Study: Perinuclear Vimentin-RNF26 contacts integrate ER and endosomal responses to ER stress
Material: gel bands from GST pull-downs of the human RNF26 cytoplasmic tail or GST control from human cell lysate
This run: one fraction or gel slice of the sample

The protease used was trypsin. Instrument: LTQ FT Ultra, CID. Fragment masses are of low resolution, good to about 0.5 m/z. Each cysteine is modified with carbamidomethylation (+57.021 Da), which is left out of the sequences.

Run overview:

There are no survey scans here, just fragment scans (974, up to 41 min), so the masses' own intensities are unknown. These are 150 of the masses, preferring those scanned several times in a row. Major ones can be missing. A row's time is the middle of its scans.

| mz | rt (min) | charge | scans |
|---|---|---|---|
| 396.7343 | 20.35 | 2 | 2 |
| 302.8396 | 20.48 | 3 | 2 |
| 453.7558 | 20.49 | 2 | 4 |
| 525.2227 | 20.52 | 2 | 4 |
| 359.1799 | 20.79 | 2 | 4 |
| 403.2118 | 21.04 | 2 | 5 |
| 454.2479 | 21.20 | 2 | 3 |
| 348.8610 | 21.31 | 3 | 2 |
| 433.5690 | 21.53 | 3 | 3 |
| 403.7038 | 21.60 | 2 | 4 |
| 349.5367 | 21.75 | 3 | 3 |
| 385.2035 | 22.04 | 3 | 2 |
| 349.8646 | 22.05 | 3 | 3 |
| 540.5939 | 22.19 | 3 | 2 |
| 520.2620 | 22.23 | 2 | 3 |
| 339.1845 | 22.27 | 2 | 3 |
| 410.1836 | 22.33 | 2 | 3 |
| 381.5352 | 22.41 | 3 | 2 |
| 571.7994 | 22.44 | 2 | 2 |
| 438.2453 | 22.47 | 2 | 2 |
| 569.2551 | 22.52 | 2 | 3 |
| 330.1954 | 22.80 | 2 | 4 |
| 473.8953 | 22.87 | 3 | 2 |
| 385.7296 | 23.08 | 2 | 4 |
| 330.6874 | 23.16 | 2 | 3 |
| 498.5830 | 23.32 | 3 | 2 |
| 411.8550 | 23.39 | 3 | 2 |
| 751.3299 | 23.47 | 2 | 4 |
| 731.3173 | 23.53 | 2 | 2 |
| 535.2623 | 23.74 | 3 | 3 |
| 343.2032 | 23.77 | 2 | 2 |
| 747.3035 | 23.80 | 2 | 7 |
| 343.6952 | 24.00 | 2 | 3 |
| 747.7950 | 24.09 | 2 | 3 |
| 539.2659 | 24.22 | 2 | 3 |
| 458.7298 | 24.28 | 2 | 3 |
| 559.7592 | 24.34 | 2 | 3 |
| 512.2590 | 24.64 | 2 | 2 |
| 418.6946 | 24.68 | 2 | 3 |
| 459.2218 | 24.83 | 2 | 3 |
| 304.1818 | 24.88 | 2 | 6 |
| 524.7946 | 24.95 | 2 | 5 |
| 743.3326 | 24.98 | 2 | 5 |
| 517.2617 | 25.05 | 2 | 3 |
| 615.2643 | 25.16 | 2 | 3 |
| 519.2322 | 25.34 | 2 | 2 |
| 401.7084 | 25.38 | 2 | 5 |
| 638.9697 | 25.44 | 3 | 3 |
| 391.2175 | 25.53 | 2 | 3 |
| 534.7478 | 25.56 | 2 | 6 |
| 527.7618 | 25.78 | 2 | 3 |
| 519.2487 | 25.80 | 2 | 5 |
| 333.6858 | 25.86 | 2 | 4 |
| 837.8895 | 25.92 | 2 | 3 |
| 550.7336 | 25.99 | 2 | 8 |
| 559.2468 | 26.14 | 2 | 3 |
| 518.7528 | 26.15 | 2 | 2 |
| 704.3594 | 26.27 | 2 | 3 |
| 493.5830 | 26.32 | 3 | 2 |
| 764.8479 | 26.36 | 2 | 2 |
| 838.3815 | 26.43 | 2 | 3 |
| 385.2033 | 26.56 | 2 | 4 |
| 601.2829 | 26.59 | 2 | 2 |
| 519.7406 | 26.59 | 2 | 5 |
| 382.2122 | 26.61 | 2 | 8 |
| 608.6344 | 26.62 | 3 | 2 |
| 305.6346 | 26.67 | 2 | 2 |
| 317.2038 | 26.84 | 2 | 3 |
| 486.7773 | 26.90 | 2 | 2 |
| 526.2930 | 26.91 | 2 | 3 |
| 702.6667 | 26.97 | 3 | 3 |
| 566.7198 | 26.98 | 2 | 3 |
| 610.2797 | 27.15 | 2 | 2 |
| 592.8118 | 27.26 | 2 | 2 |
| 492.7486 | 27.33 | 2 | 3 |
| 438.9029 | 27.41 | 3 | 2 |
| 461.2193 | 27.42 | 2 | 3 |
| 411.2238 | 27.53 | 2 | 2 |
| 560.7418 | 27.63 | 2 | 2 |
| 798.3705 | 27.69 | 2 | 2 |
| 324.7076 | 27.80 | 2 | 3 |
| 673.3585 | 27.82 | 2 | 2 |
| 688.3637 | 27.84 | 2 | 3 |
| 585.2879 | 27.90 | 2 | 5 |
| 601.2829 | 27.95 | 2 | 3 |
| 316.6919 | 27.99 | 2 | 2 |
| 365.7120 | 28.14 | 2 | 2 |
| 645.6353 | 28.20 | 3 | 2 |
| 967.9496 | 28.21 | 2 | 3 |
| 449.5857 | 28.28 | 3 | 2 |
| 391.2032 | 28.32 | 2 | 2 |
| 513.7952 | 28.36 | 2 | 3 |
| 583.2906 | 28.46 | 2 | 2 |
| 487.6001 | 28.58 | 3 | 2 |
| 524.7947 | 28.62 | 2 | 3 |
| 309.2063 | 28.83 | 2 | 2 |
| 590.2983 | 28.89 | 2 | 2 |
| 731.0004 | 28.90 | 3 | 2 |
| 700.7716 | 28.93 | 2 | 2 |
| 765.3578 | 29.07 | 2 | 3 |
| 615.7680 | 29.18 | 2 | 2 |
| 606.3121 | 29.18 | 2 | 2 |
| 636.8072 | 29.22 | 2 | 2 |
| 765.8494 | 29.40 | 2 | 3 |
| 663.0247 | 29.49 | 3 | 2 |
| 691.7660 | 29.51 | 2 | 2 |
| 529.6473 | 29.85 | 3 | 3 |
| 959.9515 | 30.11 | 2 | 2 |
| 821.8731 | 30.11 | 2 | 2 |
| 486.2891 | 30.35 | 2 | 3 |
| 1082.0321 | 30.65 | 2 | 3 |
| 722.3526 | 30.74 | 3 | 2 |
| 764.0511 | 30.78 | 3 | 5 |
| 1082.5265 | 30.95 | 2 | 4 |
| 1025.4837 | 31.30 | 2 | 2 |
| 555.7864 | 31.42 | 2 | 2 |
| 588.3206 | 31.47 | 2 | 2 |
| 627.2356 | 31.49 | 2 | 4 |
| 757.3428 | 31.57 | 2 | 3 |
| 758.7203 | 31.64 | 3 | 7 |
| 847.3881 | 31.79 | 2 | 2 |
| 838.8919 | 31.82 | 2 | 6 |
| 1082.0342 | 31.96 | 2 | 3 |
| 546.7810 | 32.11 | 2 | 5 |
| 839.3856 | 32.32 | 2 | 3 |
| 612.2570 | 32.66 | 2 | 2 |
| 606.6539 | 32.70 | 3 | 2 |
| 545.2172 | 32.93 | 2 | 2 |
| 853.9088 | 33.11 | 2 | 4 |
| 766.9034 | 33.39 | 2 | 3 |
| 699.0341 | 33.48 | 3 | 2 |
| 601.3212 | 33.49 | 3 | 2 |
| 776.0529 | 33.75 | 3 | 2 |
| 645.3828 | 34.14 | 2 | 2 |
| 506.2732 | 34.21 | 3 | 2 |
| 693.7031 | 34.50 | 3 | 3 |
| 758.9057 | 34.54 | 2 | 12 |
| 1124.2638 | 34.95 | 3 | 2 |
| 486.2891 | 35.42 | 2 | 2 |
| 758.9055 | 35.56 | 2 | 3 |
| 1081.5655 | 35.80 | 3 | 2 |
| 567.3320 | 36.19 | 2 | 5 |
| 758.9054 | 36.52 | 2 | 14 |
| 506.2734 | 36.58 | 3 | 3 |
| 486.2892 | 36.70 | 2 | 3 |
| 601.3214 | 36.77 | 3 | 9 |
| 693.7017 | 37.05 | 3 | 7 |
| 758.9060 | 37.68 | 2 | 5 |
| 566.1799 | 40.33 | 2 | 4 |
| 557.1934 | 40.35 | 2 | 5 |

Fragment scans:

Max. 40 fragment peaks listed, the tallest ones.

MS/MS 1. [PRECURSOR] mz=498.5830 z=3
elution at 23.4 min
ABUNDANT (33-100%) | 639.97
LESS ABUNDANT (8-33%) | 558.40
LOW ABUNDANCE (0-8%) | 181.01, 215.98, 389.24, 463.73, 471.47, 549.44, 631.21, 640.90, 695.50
Fragment ions: 558.40 (y9++) | 639.97 (y10++ +Y) | 215.98 (b2+ +SQ) | 549.44 (y9-H2O++)
ID: SQYEQLAEQNRK
Confidence: tentative
Runners-up: none found
Source protein: Keratin, type I cytoskeletal 10 (KRT10, P13645) (or a close relative), a common contaminant, if the peptide is right

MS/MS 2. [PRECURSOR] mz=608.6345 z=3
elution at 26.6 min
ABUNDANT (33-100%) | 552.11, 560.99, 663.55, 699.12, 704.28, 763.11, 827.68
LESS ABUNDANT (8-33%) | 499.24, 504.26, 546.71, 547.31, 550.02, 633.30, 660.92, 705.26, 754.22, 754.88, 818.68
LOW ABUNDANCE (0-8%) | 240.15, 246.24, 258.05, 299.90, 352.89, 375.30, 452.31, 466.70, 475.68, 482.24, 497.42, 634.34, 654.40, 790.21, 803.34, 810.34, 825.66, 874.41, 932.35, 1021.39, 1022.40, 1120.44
Fragment ions: 246.24 (y2+ +AR) | 375.30 (y3+ +E) | 504.26 (y4+ +E) | 633.30 (y5+ +E) | 704.28 (y6+ +A) | 352.89 (y6++) | 803.34 (y7+ +V) | 874.41 (y8+ +A) | 550.02 (y10++ +SH) | 663.55 (y12++ +VQ) | 699.12 (y13++ +A) | 763.11 (y14++ +Q) | 827.68 (y15++ +E) | 499.24 (b5+) | 475.68 (b9++) | 1021.39 (b10+ +A) | 1120.44 (b11+ +V) | 560.99 (b11++) | 660.92 (b13++ +AE) | 825.66 (b16++ +EEA) | 497.42 (y9-H2O++) | 654.40 (y12-H2O++) | 482.24 (b5-NH3+) | 932.35 (b9-H2O+) | 466.70 (b9-H2O++) | 552.11 (y15+++ or b11-H2O++) | 754.22 (y14-H2O++ or y14-NH3++) | 818.68 (y15-H2O++ or y15-NH3++) | 634.34 (y5+ isotope) | 705.26 (y6+ isotope)
ID: GIEQAVQSHAVAEEEAR
Confidence: confident
Runners-up: none found
Source protein: MICOS complex subunit MIC60 (IMMT, Q16891)

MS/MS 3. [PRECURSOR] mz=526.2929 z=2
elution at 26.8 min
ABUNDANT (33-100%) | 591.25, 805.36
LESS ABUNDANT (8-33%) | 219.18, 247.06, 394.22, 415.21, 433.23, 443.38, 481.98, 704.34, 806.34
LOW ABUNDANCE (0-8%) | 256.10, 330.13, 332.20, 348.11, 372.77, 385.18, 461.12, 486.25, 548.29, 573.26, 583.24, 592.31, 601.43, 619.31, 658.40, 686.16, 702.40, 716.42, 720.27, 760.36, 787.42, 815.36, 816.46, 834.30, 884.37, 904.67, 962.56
Fragment ions: 332.20 (y3+ +NAK) | 433.23 (y4+ +T) | 591.25 (y6+ +SA) | 704.34 (y7+ +L) | 805.36 (y8+ +T) | 247.06 (b2+ +FV) | 348.11 (b3+ +T) | 461.12 (b4+ +L) | 548.29 (b5+ +S) | 619.31 (b6+ +A) | 720.27 (b7+ +T) | 834.30 (b8+ +N) | 415.21 (y4-H2O+) | 486.25 (y5-H2O+) | 573.26 (y6-H2O+) | 787.42 (y8-H2O+) | 394.22 (y8-H2O++) | 330.13 (b3-H2O+) | 601.43 (b6-H2O+) | 702.40 (b7-H2O+) | 219.18 (a2+) | 592.31 (y6+ isotope) | 806.34 (y8+ isotope)
ID: FVTLSATNAK
Confidence: confident
Runners-up: none found
Source protein: ATPase WRNIP1 (WRNIP1, Q96S55)

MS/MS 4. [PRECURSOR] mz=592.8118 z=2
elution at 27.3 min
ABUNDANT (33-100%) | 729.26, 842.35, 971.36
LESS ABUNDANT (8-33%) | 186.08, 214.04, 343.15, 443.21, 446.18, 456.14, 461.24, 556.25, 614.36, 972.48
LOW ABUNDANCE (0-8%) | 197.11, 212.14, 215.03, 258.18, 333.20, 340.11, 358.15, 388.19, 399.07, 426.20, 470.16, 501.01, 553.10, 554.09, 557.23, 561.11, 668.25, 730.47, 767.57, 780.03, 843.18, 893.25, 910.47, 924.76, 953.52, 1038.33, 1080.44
Fragment ions: 388.19 (y3+ +IQK) | 614.36 (y5+ +PE) | 729.26 (y6+ +D) | 842.35 (y7+ +L) | 971.36 (y8+ +E) | 214.04 (b2+ +NV) | 343.15 (b3+ +E) | 456.14 (b4+ +L) | 668.25 (b6+ +DP) | 910.47 (b8+ +EI) | 1038.33 (b9+ +Q) | 258.18 (y2-NH3+) | 953.52 (y8-H2O+) | 197.11 (b2-NH3+) | 553.10 (b5-H2O+) | 893.25 (b8-NH3+) | 186.08 (a2+) | 843.18 (y7+ isotope) | 972.48 (y8+ isotope)
ID: NVELDPEIQK
Confidence: tentative
Runners-up: NVEIDPEIQK, tentative
Source protein: Keratin, type II cytoskeletal 1 (KRT1, P04264) (or a close relative), a common contaminant

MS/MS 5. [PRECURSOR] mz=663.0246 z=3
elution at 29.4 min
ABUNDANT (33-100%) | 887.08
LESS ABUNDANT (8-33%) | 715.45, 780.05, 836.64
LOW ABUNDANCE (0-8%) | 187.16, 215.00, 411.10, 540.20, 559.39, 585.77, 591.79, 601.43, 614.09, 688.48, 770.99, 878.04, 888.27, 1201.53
Fragment ions: 559.39 (y5+) | 1201.53 (y11+) | 601.43 (y11++) | 715.45 (y13++ +VE) | 780.05 (y14++ +E) | 836.64 (y15++ +L) | 887.08 (y16++ +T) | 591.79 (y16+++) | 215.00 (b2+ +TI) | 770.99 (y14-H2O++) | 540.20 (b5-H2O+) | 187.16 (a2+)
ID: TITLEVEPSDTIENVKAK
Confidence: fairly confident
Runners-up: none found
Source protein: Ubiquitin-ribosomal protein eL40 fusion protein (UBA52, P62987) (or a close relative)

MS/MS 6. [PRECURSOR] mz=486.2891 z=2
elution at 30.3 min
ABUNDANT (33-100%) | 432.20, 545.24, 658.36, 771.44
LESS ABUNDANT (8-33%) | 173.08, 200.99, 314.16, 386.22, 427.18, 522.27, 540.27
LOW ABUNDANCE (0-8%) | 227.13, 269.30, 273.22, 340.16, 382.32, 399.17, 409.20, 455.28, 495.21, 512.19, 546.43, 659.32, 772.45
Fragment ions: 432.20 (y3+ +PCR) | 545.24 (y4+ +L) | 658.36 (y5+ +L) | 771.44 (y6+ +L) | 386.22 (y6++) | 200.99 (b2+ +TV) | 314.16 (b3+ +L) | 427.18 (b4+ +L) | 540.27 (b5+ +L) | 409.20 (b4-H2O+) | 522.27 (b5-H2O+) | 173.08 (a2+) | 399.17 (a4+) | 546.43 (y4+ isotope) | 659.32 (y5+ isotope) | 772.45 (y6+ isotope)
ID: TVLLLPCR
Confidence: confident
Runners-up: none found
Source protein: E3 ubiquitin-protein ligase RNF26 (RNF26, Q9BY78)

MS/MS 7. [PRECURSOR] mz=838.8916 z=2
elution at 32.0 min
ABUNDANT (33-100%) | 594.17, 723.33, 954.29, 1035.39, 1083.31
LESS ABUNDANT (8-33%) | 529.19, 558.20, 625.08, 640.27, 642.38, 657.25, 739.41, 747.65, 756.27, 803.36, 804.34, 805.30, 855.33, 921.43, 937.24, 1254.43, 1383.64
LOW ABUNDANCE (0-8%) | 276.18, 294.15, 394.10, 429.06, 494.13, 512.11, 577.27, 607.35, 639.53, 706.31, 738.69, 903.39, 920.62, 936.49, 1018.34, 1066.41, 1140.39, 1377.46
Fragment ions: 294.15 (y2+ +QF) | 594.17 (y5+ +GNE) | 723.33 (y6+ +E) | 921.43 (y8+ +VV) | 1035.39 (y9+ +N) | 1377.46 (y12+ +DNI) | 529.19 (b5+) | 642.38 (b6+ +I) | 756.27 (b7+ +N) | 855.33 (b8+ +V) | 954.29 (b9+ +V) | 1083.31 (b10+ +E) | 1140.39 (b11+ +G) | 1254.43 (b12+ +N) | 1383.64 (b13+ +E) | 276.18 (y2-H2O+) | 577.27 (y5-NH3+) | 706.31 (y6-NH3+) | 805.30 (y7-NH3+) | 903.39 (y8-H2O+) | 1018.34 (y9-NH3+) | 512.11 (b5-NH3+) | 625.08 (b6-NH3+) | 739.41 (b7-NH3+) | 936.49 (b9-H2O+) | 937.24 (b9-NH3+) | 1066.41 (b10-NH3+)
ID: LGEDNINVVEGNEQF
Confidence: confident
Runners-up: none found
Source protein: Serine protease 1 (PRSS1, P00760, Bos taurus), a common contaminant

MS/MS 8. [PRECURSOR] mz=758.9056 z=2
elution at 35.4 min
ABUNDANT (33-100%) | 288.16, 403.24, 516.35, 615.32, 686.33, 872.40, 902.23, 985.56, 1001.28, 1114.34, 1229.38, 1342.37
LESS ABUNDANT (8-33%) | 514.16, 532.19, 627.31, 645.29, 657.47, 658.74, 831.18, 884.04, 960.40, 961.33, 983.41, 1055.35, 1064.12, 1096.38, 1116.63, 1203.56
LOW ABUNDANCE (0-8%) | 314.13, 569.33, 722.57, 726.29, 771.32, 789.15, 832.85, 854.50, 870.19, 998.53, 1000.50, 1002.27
Fragment ions: 288.16 (y2+ +IR) | 403.24 (y3+ +D) | 516.35 (y4+ +L) | 615.32 (y5+ +V) | 686.33 (y6+ +A) | 872.40 (y8+ +EG) | 985.56 (y9+ +L) | 1116.63 (y10+ +M) | 1203.56 (y11+ +S) | 658.74 (y12++ +I) | 314.13 (b3+ +AEI) | 532.19 (b5+ +SM) | 645.29 (b6+ +L) | 831.18 (b8+ +EG) | 902.23 (b9+ +A) | 1001.28 (b10+ +V) | 1114.34 (b11+ +L) | 1229.38 (b12+ +D) | 1342.37 (b13+ +I) | 726.29 (y7-NH3+) | 854.50 (y8-H2O+) | 514.16 (b5-H2O+) | 627.31 (b6-H2O+) | 983.41 (b10-H2O+) | 1096.38 (b11-H2O+) | 1002.27 (b10+ isotope)
ID: AEISMLEGAVLDIR
Confidence: confident
Runners-up: none found
Source protein: Glutathione S-transferase class-mu 26 kDa isozyme (P08515, Schistosoma japonicum)

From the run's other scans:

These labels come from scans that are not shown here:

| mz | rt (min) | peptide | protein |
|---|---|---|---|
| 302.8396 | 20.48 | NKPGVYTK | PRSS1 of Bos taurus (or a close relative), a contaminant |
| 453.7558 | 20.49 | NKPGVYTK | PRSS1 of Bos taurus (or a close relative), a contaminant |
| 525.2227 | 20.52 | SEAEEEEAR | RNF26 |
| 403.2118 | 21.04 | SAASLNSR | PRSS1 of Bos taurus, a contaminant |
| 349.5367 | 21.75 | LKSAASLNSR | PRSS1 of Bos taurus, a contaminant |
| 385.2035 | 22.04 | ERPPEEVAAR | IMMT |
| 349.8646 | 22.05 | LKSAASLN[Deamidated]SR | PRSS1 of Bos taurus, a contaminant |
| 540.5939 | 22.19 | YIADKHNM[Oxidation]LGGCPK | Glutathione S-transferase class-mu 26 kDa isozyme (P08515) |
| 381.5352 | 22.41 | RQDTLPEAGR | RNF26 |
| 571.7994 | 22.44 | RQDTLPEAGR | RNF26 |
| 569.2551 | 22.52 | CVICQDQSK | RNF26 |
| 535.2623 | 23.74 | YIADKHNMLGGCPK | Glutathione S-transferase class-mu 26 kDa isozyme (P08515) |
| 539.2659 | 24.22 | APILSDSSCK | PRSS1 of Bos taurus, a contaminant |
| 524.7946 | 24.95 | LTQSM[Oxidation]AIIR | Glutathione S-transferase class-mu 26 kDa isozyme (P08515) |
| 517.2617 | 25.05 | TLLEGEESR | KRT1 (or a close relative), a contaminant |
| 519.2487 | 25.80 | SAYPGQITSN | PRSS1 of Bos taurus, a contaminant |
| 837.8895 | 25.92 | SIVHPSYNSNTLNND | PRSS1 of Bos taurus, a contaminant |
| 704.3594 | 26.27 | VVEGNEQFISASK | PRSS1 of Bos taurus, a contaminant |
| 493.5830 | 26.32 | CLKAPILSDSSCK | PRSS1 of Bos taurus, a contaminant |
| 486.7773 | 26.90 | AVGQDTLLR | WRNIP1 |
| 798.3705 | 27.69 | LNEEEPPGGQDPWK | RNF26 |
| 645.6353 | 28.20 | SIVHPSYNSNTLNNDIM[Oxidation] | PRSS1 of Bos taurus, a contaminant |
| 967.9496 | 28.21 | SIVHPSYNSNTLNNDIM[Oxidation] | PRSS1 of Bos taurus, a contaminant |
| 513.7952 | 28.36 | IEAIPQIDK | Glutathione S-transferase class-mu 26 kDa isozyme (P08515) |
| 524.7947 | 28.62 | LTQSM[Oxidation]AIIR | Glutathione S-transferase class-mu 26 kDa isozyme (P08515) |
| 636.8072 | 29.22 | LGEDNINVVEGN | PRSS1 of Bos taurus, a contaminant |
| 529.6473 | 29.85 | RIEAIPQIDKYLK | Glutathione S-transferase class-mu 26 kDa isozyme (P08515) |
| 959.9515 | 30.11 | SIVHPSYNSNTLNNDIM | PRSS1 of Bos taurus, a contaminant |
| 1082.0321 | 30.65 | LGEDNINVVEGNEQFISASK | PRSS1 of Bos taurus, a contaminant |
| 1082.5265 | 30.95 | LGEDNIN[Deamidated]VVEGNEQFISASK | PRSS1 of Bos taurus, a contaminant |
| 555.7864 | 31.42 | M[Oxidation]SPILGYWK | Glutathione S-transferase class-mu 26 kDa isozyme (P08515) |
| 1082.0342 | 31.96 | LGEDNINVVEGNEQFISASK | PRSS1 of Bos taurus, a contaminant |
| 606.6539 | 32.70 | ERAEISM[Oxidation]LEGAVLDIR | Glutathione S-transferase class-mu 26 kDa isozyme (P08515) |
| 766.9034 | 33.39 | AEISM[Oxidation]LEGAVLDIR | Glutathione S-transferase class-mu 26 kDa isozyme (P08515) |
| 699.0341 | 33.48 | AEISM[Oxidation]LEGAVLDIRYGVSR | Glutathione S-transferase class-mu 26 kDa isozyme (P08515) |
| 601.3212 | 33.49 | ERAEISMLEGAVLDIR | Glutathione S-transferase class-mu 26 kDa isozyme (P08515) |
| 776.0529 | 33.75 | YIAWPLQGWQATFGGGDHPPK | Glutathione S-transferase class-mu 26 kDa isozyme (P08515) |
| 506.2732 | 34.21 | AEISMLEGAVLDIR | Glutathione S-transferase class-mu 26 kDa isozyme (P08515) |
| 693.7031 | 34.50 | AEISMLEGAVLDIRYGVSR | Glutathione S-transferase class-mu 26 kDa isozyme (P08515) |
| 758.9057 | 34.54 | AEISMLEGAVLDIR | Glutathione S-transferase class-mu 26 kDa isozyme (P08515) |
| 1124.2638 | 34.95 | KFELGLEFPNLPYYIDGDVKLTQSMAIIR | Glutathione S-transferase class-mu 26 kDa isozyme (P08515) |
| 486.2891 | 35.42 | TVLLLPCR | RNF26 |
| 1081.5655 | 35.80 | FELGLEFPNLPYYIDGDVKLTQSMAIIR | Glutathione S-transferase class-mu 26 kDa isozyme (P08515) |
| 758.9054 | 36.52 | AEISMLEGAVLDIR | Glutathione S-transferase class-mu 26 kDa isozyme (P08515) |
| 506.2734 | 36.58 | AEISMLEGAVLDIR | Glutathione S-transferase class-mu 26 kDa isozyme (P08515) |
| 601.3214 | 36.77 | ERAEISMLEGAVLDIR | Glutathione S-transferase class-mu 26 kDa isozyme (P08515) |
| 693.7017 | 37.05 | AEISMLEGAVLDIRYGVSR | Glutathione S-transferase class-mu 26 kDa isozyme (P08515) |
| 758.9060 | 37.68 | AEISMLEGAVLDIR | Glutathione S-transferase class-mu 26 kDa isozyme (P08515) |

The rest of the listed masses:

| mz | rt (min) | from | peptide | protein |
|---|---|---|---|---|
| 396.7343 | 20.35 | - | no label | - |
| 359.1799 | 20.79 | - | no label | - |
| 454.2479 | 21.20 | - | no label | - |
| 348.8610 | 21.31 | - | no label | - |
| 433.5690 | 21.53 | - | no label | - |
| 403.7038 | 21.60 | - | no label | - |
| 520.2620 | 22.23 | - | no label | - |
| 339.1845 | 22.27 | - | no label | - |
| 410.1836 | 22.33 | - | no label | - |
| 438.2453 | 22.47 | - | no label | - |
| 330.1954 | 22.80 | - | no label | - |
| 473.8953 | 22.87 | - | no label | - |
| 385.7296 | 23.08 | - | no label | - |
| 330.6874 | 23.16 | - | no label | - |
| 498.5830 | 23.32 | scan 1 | SQYEQLAEQNRK (uncertain) | KRT10 (or a close relative), a contaminant, if the peptide is right |
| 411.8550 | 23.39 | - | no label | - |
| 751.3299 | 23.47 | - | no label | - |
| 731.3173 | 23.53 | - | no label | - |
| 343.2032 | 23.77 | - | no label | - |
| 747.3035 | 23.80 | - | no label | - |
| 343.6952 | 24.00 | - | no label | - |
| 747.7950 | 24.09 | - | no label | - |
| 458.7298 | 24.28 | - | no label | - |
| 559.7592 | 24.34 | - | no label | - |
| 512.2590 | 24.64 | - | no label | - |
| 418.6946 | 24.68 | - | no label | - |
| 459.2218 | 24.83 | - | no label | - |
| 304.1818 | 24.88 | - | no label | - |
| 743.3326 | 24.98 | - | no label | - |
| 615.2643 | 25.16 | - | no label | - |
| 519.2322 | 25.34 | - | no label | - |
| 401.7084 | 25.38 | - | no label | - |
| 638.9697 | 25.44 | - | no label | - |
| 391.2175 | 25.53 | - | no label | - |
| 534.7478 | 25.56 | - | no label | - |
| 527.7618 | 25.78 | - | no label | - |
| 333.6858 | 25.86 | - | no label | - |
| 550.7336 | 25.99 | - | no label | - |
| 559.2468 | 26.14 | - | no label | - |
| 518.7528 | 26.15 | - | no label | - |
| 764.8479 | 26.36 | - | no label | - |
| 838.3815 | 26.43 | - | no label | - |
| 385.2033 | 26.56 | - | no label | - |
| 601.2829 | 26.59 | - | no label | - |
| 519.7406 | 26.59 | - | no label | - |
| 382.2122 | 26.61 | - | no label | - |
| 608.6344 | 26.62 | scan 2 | GIEQAVQSHAVAEEEAR | IMMT |
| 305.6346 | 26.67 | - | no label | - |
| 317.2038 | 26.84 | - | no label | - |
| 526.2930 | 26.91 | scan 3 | FVTLSATNAK | WRNIP1 |
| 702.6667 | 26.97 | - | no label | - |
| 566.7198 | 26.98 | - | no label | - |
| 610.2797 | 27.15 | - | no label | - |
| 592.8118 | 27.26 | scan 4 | NVELDPEIQK (I or L uncertain) | KRT1 (or a close relative), a contaminant |
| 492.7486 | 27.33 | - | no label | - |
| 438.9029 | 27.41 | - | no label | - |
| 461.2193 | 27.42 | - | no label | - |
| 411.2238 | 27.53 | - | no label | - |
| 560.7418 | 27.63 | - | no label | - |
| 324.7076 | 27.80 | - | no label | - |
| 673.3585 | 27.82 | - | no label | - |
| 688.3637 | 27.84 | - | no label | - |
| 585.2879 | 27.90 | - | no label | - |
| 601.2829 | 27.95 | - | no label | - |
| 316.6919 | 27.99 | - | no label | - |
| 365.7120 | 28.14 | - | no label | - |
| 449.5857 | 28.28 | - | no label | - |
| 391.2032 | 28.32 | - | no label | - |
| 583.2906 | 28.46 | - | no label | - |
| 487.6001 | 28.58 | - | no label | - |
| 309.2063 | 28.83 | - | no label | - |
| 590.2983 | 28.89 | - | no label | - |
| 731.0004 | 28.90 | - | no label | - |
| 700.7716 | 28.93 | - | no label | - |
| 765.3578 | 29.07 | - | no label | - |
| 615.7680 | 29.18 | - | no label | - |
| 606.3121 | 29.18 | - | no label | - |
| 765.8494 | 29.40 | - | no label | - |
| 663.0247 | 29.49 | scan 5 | TITLEVEPSDTIENVKAK | UBA52 (or a close relative) |
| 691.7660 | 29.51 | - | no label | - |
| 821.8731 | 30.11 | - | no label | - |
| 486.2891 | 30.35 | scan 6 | TVLLLPCR | RNF26 |
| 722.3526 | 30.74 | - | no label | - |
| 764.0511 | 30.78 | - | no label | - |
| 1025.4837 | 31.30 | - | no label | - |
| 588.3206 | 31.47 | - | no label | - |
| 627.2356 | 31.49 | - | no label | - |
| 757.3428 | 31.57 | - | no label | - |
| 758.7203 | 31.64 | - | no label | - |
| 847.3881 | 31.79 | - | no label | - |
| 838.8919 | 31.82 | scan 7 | LGEDNINVVEGNEQF | PRSS1 of Bos taurus, a contaminant |
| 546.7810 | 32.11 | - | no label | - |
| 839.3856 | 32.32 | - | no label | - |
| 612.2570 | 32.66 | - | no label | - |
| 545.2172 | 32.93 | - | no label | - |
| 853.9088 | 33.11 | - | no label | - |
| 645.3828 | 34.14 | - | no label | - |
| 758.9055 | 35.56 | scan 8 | AEISMLEGAVLDIR | Glutathione S-transferase class-mu 26 kDa isozyme (P08515) |
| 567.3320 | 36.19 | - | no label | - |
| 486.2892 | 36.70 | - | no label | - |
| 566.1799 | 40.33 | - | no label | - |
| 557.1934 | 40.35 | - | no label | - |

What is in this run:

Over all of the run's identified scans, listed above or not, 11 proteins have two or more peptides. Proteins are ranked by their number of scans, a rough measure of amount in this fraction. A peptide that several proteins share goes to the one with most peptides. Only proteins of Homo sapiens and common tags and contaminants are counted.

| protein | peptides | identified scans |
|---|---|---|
| Glutathione S-transferase class-mu 26 kDa isozyme (P08515, Schistosoma japonicum) | 22 | 101 |
| Serine protease 1 (PRSS1, P00760, Bos taurus), a common contaminant | 27 | 96 |
| E3 ubiquitin-protein ligase RNF26 (RNF26, Q9BY78) | 16 | 36 |
| Ubiquitin-ribosomal protein eL40 fusion protein (UBA52, P62987) (or a close relative) | 6 | 34 |
| Keratin, type II cytoskeletal 1 (KRT1, P04264), a common contaminant | 12 | 18 |
| MICOS complex subunit MIC60 (IMMT, Q16891) | 13 | 17 |
| ATPase WRNIP1 (WRNIP1, Q96S55) | 8 | 12 |
| Keratin, type I cytoskeletal 10 (KRT10, P13645), a common contaminant | 7 | 10 |
| Keratin, type I cytoskeletal 9 (KRT9, P35527), a common contaminant | 8 | 8 |
| Keratin, type II cytoskeletal 2 epidermal (KRT2, P35908), a common contaminant | 2 | 2 |
| Chymotrypsinogen A (P00766, Bos taurus), a common contaminant | 2 | 2 |